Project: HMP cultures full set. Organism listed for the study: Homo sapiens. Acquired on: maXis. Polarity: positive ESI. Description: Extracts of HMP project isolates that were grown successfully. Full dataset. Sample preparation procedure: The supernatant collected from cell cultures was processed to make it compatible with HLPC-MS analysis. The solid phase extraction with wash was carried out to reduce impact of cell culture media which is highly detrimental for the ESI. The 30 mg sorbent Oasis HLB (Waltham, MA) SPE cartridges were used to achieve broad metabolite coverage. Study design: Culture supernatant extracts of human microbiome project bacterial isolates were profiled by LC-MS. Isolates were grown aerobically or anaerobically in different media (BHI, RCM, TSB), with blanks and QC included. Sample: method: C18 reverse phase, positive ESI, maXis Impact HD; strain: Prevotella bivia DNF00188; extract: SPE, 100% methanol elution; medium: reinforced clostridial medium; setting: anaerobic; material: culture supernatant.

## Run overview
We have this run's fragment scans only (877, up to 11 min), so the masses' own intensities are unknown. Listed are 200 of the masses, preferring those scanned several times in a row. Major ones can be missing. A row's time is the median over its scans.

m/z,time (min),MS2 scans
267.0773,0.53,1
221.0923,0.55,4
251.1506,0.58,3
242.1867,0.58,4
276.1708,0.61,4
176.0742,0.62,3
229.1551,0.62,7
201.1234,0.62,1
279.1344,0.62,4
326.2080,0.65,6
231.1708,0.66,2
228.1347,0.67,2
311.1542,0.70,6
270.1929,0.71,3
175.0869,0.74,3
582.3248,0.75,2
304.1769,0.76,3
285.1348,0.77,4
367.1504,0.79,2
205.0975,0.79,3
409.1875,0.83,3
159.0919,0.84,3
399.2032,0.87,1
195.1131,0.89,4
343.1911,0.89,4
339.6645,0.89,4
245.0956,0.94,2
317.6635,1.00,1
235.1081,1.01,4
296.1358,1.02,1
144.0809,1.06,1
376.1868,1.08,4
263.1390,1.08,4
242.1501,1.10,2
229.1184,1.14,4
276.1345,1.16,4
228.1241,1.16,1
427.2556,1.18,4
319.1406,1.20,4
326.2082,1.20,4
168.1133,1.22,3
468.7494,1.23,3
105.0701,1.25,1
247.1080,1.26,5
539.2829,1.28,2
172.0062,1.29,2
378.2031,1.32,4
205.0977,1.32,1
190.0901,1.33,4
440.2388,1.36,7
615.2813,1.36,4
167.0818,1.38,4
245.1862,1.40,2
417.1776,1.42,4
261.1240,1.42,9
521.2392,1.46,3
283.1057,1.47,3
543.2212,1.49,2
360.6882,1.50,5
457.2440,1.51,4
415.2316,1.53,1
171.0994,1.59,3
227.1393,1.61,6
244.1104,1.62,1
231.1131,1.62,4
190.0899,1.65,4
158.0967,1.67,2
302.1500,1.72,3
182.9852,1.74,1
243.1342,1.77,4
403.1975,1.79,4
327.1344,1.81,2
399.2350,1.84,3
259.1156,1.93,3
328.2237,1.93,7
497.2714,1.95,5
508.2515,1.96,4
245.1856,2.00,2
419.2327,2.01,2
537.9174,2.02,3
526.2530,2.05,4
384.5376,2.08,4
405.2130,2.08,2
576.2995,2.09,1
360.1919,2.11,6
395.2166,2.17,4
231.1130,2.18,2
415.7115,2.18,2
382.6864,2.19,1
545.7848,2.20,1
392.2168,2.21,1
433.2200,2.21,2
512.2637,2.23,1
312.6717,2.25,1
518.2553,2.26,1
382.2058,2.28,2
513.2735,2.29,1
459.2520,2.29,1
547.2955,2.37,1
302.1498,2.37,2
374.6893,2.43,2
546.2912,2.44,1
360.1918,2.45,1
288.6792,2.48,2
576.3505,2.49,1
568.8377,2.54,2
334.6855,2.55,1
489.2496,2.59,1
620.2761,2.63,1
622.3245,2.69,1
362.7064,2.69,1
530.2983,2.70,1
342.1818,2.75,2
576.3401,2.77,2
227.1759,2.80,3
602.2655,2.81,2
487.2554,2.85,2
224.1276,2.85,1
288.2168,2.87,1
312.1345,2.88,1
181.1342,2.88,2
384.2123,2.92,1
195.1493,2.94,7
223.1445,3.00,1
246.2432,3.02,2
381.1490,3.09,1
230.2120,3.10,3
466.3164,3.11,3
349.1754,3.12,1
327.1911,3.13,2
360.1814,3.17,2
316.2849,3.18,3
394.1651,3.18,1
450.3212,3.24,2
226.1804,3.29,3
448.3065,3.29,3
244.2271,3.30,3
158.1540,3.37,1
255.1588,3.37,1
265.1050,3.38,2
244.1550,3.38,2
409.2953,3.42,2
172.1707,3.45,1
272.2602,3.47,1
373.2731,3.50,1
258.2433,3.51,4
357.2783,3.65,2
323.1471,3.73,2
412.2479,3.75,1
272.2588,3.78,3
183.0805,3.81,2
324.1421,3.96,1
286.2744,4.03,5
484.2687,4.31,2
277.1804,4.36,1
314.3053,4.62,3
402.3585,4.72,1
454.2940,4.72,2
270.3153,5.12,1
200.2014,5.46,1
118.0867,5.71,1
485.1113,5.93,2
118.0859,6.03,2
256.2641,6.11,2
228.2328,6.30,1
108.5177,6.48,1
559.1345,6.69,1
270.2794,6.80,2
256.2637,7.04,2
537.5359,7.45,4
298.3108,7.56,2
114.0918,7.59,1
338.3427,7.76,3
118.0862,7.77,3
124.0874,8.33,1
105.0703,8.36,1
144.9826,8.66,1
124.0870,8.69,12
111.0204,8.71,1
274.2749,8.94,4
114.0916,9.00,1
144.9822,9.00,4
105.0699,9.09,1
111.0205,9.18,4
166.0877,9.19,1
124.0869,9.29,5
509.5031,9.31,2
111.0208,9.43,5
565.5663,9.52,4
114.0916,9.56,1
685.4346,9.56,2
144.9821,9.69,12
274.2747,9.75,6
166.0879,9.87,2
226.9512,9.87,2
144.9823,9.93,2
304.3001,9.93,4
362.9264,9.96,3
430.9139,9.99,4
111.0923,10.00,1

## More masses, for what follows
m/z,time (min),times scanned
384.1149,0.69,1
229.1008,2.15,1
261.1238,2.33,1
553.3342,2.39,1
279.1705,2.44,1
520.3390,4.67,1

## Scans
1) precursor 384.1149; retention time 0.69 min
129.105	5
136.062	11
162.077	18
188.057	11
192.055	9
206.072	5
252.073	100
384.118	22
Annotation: Tentative: S-N6-succinyladenosine (C14H17N5O8, [M+H]+), O=C(O)CC(Nc1ncnc2c1ncn2C1OC(CO)C(O)C1O)C(=O)O, or a close isomer. Compound class: Nucleosides, nucleotides, and analogues / Purine nucleosides.
Annotated peaks:
  136.062 C5H6N5+
  188.057 C8H6N5O+
  206.072 C13H8N3+
  252.073 C9H10N5O4+
  384.118 precursor

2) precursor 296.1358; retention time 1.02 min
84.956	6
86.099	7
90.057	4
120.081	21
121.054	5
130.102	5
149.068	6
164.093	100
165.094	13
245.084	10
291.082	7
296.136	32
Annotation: [M+H]+ of C12H17N5O4; a weak lead is N6,N6-Dimethyladenosine, CN(C)c1ncnc2c1ncn2C1OC(CO)C(O)C1O or something close to it. Estimated probability 0.55. Likely class: Purine nucleosides.
Possible structures for C12H17N5O4 [M+H]+ (probability):
  N6,N6-Dimethyladenosine, CN(C)c1ncnc2c1ncn2C1OC(CO)C(O)C1O (0.34)
  2-[6-(dimethylamino)purin-9-yl]oxane-3,4,5-triol, CN(C)c1ncnc2c1ncn2C1OCC(O)C(O)C1O (0.04)
  something else (0.62)
Annotated peaks:
  120.081 C8H10N+
  164.093 C7H10N5+
  296.136 precursor

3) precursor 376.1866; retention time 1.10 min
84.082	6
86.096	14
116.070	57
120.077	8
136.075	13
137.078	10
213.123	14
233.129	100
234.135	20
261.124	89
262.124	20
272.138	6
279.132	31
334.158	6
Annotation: Likely Pro-Tyr-Pro, O=C(NC(Cc1ccc(O)cc1)C(=O)N1CCCC1C(=O)O)C1CCCN1 or a close isomer (C19H25N3O5, [M+H]+). Estimated probability 0.71.
Annotated peaks:
  84.082 C5H10N+
  86.096 C5H12N+
  116.070 C5H10NO2+
  120.077 C3H10N3O2+
  136.075 C8H10NO+
  213.123 C10H17N2O3+
  233.129 C13H17N2O2+
  261.124 C14H17N2O3+
  272.138 C15H18N3O2+
  279.132 C14H19N2O4+ loss of C5H7NO

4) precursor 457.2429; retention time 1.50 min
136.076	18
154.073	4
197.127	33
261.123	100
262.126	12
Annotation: [M+H]+ of C24H32N4O5; a weak lead is Mabetailiamide, CC(C)C1NC(=O)C2CCCN2C(=O)C(Cc2ccc(O)cc2)NC(=O)C2CCCN2C1=O or something close to it. Estimated probability 0.59. Likely class: Carboxylic acids and derivatives.
Annotated peaks:
  136.076 C8H10NO+
  197.127 C10H17N2O2+
  261.123 C14H17N2O3+

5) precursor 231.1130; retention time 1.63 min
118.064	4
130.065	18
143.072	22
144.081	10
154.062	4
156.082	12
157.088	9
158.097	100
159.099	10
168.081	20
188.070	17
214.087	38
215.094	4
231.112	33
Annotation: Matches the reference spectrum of Tetrahydroharman-3-carboxylic acid. Formula C13H14N2O2, ion [M+H]+, structure C1(C)NC(C(=O)O)Cc2c1[nH]c1ccccc21. Belongs to Harmala alkaloids.
Annotated peaks:
  118.064 C8H8N+
  130.065 C9H8N+ indolylmethyl (quinolinium)
  143.072 C10H9N+•
  144.081 C10H10N+ loss of C3H5NO2
  158.097 C11H12N+ loss of C2H3NO2
  168.081 C12H10N+ loss of CH5NO2
  188.070 C11H10NO2+ loss of C2H5N
  214.087 C13H12NO2+ loss of NH3
  231.112 precursor

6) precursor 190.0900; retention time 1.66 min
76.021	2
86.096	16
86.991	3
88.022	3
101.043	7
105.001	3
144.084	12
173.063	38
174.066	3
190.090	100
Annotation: [M+H]+ of C8H15NO2S; best candidate, uncertain: 2-(2-methylpropyl)-1,3-thiazolidine-4-carboxylic acid, CC(C)CC1NC(C(=O)O)CS1. Estimated probability 0.68. Likely class: Carboxylic acids and derivatives.
Possible structures for C8H15NO2S [M+H]+ (probability):
  2-(2-methylpropyl)-1,3-thiazolidine-4-carboxylic acid, CC(C)CC1NC(C(=O)O)CS1 (0.68)
  2-butan-2-yl-1,3-thiazolidine-4-carboxylic acid, CCC(C)C1NC(C(=O)O)CS1 (0.05)
  something else (0.27)
Annotated peaks:
  76.021 C2H6NS+
  86.096 C5H12N+
  86.991 C3H3OS+
  88.022 C3H6NS+
  101.043 C5H9S+ loss of C3H7NO2
  105.001 C3H5O2S+ loss of C5H11N
  144.084 C7H14NS+ loss of CH2O2
  173.063 C8H13O2S+ loss of NH3
  190.090 precursor

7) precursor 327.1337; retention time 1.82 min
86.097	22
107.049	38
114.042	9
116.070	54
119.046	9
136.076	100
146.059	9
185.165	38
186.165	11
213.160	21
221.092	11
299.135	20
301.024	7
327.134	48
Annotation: Likely O=C1NC(Cc2ccc(O)cc2)C(=O)NC1Cc1ccc(O)cc1 or a close isomer (C18H18N2O4, [M+H]+). Estimated probability 0.76. Likely class: Carboxylic acids and derivatives.
Annotated peaks:
  86.097 C5H12N+
  107.049 C7H7O+
  116.070 C5H10NO2+
  136.076 C8H10NO+
  146.059 C9H8NO+
  221.092 C11H13N2O3+
  327.134 precursor

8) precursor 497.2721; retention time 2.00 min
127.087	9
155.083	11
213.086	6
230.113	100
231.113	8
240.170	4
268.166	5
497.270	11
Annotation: [M+H]+ of C22H36N6O7; a weak lead is CCC(C)C(NC(=O)C1CCCN1C(=O)CN)C(=O)N1CCCC1C(=O)NC(CC(N)=O)C(=O)O or something close to it. Estimated probability 0.52. Likely class: Polypeptides.
Annotated peaks:
  127.087 C6H11N2O+
  230.113 C9H16N3O4+
  231.113 C13H15N2O2+
  240.170 C12H22N3O2+
  497.270 precursor

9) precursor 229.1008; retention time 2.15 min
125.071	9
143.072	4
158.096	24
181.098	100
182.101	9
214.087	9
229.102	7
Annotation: [M+H]+ of C10H16N2O2S; a weak lead is cyclo(methionylpropyl), CSCCC1NC(=O)C2CCCN2C1=O or something close to it. Estimated probability 0.64. Likely class: Carboxylic acids and derivatives.
Annotated peaks:
  125.071 C6H9N2O+
  181.098 C9H13N2O2+ loss of CH4S
  229.102 precursor

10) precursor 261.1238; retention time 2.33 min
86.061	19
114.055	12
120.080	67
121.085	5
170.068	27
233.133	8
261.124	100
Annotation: C14H16N2O3, [M+H]+: cyclo(Phe-4-Hyp) or an isomer (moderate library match). O=C1NC(Cc2ccccc2)C(=O)N2CC(O)CC12 The isomer cyclo(-L-Phe-D-6-Hyp) (O=C1C(Cc2ccccc2)NC(=O)C2(O)CCCN12) fits about as well. Compound class: Organic acids and derivatives / Carboxylic acids and derivatives.
Annotated peaks:
  114.055 C5H8NO2+
  120.080 C8H10N+
  170.068 C7H10N2O3+•
  261.124 precursor

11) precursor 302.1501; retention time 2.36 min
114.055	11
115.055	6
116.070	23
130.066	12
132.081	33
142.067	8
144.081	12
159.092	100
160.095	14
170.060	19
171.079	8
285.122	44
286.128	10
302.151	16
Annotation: [M+H]+ of C16H19N3O3. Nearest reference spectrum trp-pro, NC(Cc1c[nH]c2ccccc12)C(=O)N1CCCC1C(=O)O; the fit is partial, so an isomer is as likely. Belongs to Organic acids and derivatives > Carboxylic acids and derivatives.
Annotated peaks:
  132.081 C9H10N+
  144.081 C10H10N+
  159.092 C10H11N2+
  170.060 C11H8NO+
  285.122 C16H17N2O3+ loss of NH3
  302.151 precursor

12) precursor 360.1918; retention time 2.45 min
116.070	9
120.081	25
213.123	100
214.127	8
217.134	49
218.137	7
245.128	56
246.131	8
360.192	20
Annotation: Likely Phe-Pro-Pro, NC(Cc1ccccc1)C(=O)N1CCCC1C(=O)N1CCCC1C(=O)O or a close isomer (C19H25N3O4, [M+H]+). Estimated probability 0.73. Likely class: Polypeptides.
Annotated peaks:
  116.070 C5H10NO2+
  120.081 C8H10N+
  213.123 C10H17N2O3+
  217.134 C13H17N2O+
  245.128 C14H17N2O2+
  360.192 precursor

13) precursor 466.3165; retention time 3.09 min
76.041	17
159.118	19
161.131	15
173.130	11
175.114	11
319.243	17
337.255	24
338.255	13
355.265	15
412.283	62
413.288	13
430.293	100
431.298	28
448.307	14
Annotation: Formula C26H43NO6, ion [M+H]+. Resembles glycohyocholic acid (CC(CCC(=O)NCC(=O)O)C1CCC2C3C(O)C(O)C4CC(O)CCC4(C)C3CCC12C) but not peak for peak; possibly an isomer. The isomer glycocholic acid (CC(CCC(=O)NCC(=O)O)C1CCC2C3C(O)CC4CC(O)CCC4(C)C3CC(O)C12C) fits about as well. Belongs to Steroids and steroid derivatives.
Annotated peaks:
  319.243 C24H31+
  337.255 C17H37O6+
  338.255 C16H36NO6+
  355.265 C24H35O2+
  412.283 C26H38NO3+ loss of 3 H2O
  430.293 C26H40NO4+ loss of 2 H2O
  448.307 C26H42NO5+ loss of H2O

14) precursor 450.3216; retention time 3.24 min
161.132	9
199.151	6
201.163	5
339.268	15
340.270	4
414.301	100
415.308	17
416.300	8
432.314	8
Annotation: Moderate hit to Glycoursodeoxycholic acid, CC(CCC(=O)NCC(=O)O)C1CCC2C3C(O)CC4CC(O)CCC4(C)C3CCC12C; C26H43NO5 as [M+H]+. The formula is firmer than the structure. Ambiguous: glycodeoxycholic acid (CC(CCC(=O)NCC(=O)O)C1CCC2C3CCC4CC(O)CCC4(C)C3CC(O)C12C) fits too. Belongs to Lipids and lipid-like molecules > Steroids and steroid derivatives.
Annotated peaks:
  161.132 C12H17+
  201.163 C15H21+
  339.268 C24H35O+
  414.301 C26H40NO3+ loss of 2 H2O
  415.308 C26H41NO3+•

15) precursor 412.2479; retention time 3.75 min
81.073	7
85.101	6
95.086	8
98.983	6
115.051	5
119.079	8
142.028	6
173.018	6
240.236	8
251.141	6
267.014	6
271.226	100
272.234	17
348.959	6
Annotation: Lipid: LPE 13:0 (C18H38NO7P, [M+H]+).
Annotated peaks:
  85.101 C6H13+
  95.086 C7H11+
  98.983 H4O4P+
  251.141 C11H24O4P+
  271.226 C16H31O3+

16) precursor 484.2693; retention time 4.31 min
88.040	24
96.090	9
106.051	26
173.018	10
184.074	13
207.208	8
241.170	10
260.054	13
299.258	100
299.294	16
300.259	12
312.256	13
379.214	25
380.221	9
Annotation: Tentatively the lipid LPS 15:0 (C21H42NO9P, [M+H]+). Estimated probability 0.62.
Annotated peaks:
  88.040 C3H6NO2+
  106.051 C3H8NO3+
  299.258 C18H35O3+
  299.294 C19H39O2+
  380.221 C17H35NO6P+

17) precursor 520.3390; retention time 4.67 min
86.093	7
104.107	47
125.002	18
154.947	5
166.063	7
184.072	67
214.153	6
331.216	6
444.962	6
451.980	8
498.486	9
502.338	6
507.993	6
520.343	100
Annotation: LPC 18:2, C26H50NO7P, [M+H]+; lysophosphatidylcholine by its class-specific fragments.
Annotated peaks:
  104.107 C5H14NO+
  166.063 C5H13NO3P+
  184.072 C5H15NO4P+
  520.343 precursor

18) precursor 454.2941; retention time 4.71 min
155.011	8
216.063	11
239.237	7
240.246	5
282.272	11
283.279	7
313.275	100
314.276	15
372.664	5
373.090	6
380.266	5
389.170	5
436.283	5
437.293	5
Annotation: Lipid: LPE 16:0 (C21H44NO7P, [M+H]+).
Annotated peaks:
  239.237 C16H31O+
  313.275 C19H37O3+
  436.283 C21H43NO6P+ loss of H2O

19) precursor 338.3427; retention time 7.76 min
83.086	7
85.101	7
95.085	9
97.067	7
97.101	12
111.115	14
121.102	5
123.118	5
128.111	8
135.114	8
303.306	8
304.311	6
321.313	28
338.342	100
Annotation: Probably FA 22:1 amide, C22H43NO, as [M+H]+. Estimated probability 0.75.
Annotated peaks:
  83.086 C6H11+
  85.101 C6H13+
  95.085 C7H11+
  97.101 C7H13+
  111.115 C8H15+
  303.306 C22H39+ loss of H2O + NH3
  321.313 C22H41O+ loss of NH3
  338.342 precursor

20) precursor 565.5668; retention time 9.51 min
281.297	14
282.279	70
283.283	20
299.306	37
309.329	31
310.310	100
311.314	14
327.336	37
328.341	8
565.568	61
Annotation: Likely N-[2-(hexadecanoylamino)ethyl]octadecanamide, CCCCCCCCCCCCCCCCCC(=O)NCCNC(=O)CCCCCCCCCCCCCCC or a close isomer (C36H72N2O2, [M+H]+). Estimated probability 0.74. Likely class: Fatty Acyls. This scan alone may not settle the call.
Annotated peaks:
  282.279 C18H36NO+
  299.306 C18H39N2O+
  310.310 C20H40NO+
  327.336 C20H43N2O+
  565.568 precursor

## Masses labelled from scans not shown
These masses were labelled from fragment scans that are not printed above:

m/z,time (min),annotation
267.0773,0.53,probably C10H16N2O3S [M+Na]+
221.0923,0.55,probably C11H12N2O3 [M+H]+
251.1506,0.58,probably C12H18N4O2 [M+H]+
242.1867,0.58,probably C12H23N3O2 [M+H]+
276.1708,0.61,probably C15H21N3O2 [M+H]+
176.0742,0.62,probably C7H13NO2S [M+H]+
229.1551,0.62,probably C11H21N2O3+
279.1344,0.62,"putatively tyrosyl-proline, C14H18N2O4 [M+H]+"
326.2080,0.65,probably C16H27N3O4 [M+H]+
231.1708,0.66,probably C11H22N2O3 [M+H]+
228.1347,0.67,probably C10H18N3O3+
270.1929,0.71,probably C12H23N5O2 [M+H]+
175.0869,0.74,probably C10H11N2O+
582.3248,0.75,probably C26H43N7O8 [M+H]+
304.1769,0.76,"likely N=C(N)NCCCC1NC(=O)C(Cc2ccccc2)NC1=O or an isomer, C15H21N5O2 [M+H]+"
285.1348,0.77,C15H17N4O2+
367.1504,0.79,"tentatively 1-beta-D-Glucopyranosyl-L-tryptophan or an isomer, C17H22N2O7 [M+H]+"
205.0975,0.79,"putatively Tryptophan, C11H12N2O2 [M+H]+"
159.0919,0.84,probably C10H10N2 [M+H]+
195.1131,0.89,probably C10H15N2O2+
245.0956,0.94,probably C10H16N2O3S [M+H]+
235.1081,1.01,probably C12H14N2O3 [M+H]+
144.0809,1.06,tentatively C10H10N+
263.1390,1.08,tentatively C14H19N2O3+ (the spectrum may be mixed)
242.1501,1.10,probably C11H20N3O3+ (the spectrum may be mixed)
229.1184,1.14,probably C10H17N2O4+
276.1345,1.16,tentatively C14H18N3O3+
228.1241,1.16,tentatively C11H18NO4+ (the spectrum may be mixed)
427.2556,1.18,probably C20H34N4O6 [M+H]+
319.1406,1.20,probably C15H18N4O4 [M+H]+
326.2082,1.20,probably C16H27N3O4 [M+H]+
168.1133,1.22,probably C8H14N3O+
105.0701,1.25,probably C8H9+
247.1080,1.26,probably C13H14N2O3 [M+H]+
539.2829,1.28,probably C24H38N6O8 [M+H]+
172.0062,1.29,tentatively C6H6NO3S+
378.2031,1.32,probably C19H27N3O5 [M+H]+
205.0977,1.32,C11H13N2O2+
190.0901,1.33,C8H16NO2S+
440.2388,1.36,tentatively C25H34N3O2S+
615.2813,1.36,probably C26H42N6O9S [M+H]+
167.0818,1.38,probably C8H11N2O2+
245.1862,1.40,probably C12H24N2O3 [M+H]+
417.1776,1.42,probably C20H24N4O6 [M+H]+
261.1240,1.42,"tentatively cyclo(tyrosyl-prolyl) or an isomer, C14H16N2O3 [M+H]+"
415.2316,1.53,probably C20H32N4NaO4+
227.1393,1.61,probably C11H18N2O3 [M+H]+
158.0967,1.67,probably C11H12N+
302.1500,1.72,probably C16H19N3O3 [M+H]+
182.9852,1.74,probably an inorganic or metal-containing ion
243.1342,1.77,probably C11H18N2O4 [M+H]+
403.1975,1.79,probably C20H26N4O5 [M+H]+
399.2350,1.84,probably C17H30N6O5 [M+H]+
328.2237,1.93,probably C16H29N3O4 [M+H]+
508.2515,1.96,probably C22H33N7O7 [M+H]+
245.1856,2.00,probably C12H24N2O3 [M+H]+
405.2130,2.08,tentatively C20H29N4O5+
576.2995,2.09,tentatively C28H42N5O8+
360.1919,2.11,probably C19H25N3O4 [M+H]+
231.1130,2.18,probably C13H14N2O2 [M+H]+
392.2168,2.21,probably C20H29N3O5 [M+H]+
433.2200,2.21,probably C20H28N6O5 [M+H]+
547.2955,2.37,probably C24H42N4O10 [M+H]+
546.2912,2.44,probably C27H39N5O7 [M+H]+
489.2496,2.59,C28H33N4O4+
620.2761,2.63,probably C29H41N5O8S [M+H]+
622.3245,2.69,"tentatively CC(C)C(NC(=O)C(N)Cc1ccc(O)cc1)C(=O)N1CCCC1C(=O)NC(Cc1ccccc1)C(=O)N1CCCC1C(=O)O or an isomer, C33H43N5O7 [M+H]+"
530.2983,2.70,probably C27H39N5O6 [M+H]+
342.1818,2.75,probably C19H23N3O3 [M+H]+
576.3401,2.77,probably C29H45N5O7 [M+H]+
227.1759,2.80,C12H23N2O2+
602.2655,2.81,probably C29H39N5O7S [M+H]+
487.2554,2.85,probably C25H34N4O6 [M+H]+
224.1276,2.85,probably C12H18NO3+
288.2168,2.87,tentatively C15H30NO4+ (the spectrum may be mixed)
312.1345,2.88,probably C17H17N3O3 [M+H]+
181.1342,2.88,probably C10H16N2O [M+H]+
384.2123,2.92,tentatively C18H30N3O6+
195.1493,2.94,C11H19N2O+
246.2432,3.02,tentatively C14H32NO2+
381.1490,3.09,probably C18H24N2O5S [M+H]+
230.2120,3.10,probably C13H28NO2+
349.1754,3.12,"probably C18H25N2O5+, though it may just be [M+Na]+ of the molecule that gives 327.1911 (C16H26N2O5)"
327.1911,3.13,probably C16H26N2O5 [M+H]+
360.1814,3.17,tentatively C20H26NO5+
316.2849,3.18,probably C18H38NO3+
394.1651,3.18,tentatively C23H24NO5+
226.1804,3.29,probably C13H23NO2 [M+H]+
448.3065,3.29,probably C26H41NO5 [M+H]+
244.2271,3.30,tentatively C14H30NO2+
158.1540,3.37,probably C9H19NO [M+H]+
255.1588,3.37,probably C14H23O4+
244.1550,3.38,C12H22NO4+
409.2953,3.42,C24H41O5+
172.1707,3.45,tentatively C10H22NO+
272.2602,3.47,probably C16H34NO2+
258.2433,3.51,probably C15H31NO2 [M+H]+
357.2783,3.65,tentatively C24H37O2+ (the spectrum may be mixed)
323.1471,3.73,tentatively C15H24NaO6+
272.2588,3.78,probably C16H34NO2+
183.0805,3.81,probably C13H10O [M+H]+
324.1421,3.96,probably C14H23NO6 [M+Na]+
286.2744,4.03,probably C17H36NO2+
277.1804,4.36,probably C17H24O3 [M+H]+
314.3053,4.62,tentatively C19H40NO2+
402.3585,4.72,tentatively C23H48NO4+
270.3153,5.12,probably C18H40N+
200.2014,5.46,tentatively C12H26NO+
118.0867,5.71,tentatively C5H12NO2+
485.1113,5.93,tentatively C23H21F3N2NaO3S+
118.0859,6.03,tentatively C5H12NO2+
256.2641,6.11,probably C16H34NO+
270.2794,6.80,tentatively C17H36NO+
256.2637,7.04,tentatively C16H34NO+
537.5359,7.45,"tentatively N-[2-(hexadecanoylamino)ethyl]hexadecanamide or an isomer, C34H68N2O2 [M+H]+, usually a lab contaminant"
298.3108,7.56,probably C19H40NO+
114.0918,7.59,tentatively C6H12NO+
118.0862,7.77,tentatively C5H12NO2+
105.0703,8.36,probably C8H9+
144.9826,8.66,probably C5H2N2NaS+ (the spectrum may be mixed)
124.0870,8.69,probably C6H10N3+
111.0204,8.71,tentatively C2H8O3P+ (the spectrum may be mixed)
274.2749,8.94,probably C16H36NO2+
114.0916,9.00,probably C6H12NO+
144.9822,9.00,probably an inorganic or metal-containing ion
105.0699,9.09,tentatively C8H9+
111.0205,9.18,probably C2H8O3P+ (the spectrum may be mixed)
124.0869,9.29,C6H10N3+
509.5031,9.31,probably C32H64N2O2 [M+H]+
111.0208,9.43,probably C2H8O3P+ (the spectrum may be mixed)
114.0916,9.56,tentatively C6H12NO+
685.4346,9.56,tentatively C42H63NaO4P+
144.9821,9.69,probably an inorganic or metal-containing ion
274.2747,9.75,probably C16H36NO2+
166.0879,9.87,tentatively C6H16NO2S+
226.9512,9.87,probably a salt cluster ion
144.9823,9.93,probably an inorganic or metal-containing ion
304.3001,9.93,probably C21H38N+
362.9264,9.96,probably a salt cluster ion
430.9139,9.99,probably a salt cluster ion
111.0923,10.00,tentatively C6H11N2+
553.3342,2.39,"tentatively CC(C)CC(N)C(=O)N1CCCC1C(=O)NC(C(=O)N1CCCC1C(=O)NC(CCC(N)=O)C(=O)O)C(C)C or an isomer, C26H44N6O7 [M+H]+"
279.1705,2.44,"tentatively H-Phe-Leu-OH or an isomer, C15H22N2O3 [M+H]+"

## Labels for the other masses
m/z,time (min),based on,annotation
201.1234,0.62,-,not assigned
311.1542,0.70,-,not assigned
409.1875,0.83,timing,probably [2M+H]+ of the molecule that gives 205.0975 (putatively Tryptophan)
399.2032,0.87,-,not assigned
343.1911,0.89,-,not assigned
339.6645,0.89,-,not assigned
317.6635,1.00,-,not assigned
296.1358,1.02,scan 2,"tentatively N6,N6-Dimethyladenosine or an isomer, C12H17N5O4 [M+H]+"
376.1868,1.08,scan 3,"likely Pro-Tyr-Pro or an isomer, C19H25N3O5 [M+H]+"
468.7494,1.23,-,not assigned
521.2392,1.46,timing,probably [2M+H]+ of the molecule that gives 261.1240 (tentatively cyclo(tyrosyl-prolyl) or an isomer)
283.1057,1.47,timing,probably [M+Na]+ of the molecule that gives 261.1240 (tentatively cyclo(tyrosyl-prolyl) or an isomer)
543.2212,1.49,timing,probably [2M+Na]+ of the molecule that gives 261.1240 (tentatively cyclo(tyrosyl-prolyl) or an isomer)
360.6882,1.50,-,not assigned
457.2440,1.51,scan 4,"tentatively Mabetailiamide or an isomer, C24H32N4O5 [M+H]+"
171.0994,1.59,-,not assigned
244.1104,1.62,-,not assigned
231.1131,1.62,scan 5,"putatively Tetrahydroharman-3-carboxylic acid, C13H14N2O2 [M+H]+"
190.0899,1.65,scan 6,"tentatively 2-(2-methylpropyl)-1,3-thiazolidine-4-carboxylic acid, C8H15NO2S [M+H]+"
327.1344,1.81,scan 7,"likely O=C1NC(Cc2ccc(O)cc2)C(=O)NC1Cc1ccc(O)cc1 or an isomer, C18H18N2O4 [M+H]+"
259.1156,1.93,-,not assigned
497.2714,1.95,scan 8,"tentatively CCC(C)C(NC(=O)C1CCCN1C(=O)CN)C(=O)N1CCCC1C(=O)NC(CC(N)=O)C(=O)O or an isomer, C22H36N6O7 [M+H]+"
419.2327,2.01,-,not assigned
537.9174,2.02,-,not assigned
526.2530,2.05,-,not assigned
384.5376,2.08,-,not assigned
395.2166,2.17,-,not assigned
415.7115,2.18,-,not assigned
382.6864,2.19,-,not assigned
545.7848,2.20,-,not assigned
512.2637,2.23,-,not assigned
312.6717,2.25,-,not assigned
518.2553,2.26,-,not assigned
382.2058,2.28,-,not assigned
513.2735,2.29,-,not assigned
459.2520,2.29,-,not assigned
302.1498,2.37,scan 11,"tentatively trp-pro or an isomer, C16H19N3O3 [M+H]+"
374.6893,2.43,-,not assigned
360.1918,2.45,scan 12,"likely Phe-Pro-Pro or an isomer, C19H25N3O4 [M+H]+"
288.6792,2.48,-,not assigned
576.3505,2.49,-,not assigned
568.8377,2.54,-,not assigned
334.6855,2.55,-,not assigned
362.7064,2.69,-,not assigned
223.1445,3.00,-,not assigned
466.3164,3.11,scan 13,"tentatively glycohyocholic acid or an isomer, C26H43NO6 [M+H]+"
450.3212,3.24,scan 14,"tentatively Glycoursodeoxycholic acid or an isomer, C26H43NO5 [M+H]+"
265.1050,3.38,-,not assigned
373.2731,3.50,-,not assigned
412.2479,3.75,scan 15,"LPE 13:0, C18H38NO7P [M+H]+"
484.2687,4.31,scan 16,"tentatively LPS 15:0, C21H42NO9P [M+H]+"
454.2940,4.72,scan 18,"LPE 16:0, C21H44NO7P [M+H]+"
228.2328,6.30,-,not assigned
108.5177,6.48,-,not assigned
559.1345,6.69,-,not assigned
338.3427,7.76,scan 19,"likely FA 22:1 amide, C22H43NO [M+H]+, usually a lab contaminant"
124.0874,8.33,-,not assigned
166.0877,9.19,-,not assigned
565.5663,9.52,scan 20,"likely N-[2-(hexadecanoylamino)ethyl]octadecanamide or an isomer, C36H72N2O2 [M+H]+, usually a lab contaminant"
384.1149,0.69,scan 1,"tentatively S-N6-succinyladenosine or an isomer, C14H17N5O8 [M+H]+"
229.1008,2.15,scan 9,"tentatively cyclo(methionylpropyl) or an isomer, C10H16N2O2S [M+H]+"
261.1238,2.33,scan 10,"tentatively cyclo(Phe-4-Hyp) or an isomer, C14H16N2O3 [M+H]+"
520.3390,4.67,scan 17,"LPC 18:2, C26H50NO7P [M+H]+"

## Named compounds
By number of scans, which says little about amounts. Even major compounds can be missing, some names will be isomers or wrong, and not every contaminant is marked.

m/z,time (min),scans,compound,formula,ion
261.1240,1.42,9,tentatively cyclo(tyrosyl-prolyl) or an isomer,C14H16N2O3,[M+H]+
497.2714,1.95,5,tentatively CCC(C)C(NC(=O)C1CCCN1C(=O)CN)C(=O)N1CCCC1C(=O)NC(CC(N)=O)C(=O)O or an isomer,C22H36N6O7,[M+H]+
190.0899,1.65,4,"tentatively 2-(2-methylpropyl)-1,3-thiazolidine-4-carboxylic acid",C8H15NO2S,[M+H]+
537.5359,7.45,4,"tentatively N-[2-(hexadecanoylamino)ethyl]hexadecanamide or an isomer, usually a lab contaminant",C34H68N2O2,[M+H]+
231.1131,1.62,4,putatively Tetrahydroharman-3-carboxylic acid,C13H14N2O2,[M+H]+
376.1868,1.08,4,likely Pro-Tyr-Pro or an isomer,C19H25N3O5,[M+H]+
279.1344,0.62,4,putatively tyrosyl-proline,C14H18N2O4,[M+H]+
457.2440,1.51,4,tentatively Mabetailiamide or an isomer,C24H32N4O5,[M+H]+
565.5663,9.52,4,"likely N-[2-(hexadecanoylamino)ethyl]octadecanamide or an isomer, usually a lab contaminant",C36H72N2O2,[M+H]+
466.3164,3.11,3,tentatively glycohyocholic acid or an isomer,C26H43NO6,[M+H]+
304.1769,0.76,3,likely N=C(N)NCCCC1NC(=O)C(Cc2ccccc2)NC1=O or an isomer,C15H21N5O2,[M+H]+
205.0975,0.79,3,putatively Tryptophan,C11H12N2O2,[M+H]+
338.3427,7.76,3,"likely FA 22:1 amide, usually a lab contaminant",C22H43NO,[M+H]+
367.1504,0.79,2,tentatively 1-beta-D-Glucopyranosyl-L-tryptophan or an isomer,C17H22N2O7,[M+H]+
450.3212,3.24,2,tentatively Glycoursodeoxycholic acid or an isomer,C26H43NO5,[M+H]+
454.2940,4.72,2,LPE 16:0,C21H44NO7P,[M+H]+
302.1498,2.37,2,tentatively trp-pro or an isomer,C16H19N3O3,[M+H]+
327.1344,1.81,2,likely O=C1NC(Cc2ccc(O)cc2)C(=O)NC1Cc1ccc(O)cc1 or an isomer,C18H18N2O4,[M+H]+
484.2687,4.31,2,tentatively LPS 15:0,C21H42NO9P,[M+H]+
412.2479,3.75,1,LPE 13:0,C18H38NO7P,[M+H]+
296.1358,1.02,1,"tentatively N6,N6-Dimethyladenosine or an isomer",C12H17N5O4,[M+H]+
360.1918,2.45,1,likely Phe-Pro-Pro or an isomer,C19H25N3O4,[M+H]+
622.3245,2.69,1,tentatively CC(C)C(NC(=O)C(N)Cc1ccc(O)cc1)C(=O)N1CCCC1C(=O)NC(Cc1ccccc1)C(=O)N1CCCC1C(=O)O or an isomer,C33H43N5O7,[M+H]+
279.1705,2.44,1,tentatively H-Phe-Leu-OH or an isomer,C15H22N2O3,[M+H]+
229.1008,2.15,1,tentatively cyclo(methionylpropyl) or an isomer,C10H16N2O2S,[M+H]+
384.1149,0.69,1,tentatively S-N6-succinyladenosine or an isomer,C14H17N5O8,[M+H]+
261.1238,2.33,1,tentatively cyclo(Phe-4-Hyp) or an isomer,C14H16N2O3,[M+H]+
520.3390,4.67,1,LPC 18:2,C26H50NO7P,[M+H]+
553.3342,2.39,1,tentatively CC(C)CC(N)C(=O)N1CCCC1C(=O)NC(C(=O)N1CCCC1C(=O)NC(CCC(N)=O)C(=O)O)C(C)C or an isomer,C26H44N6O7,[M+H]+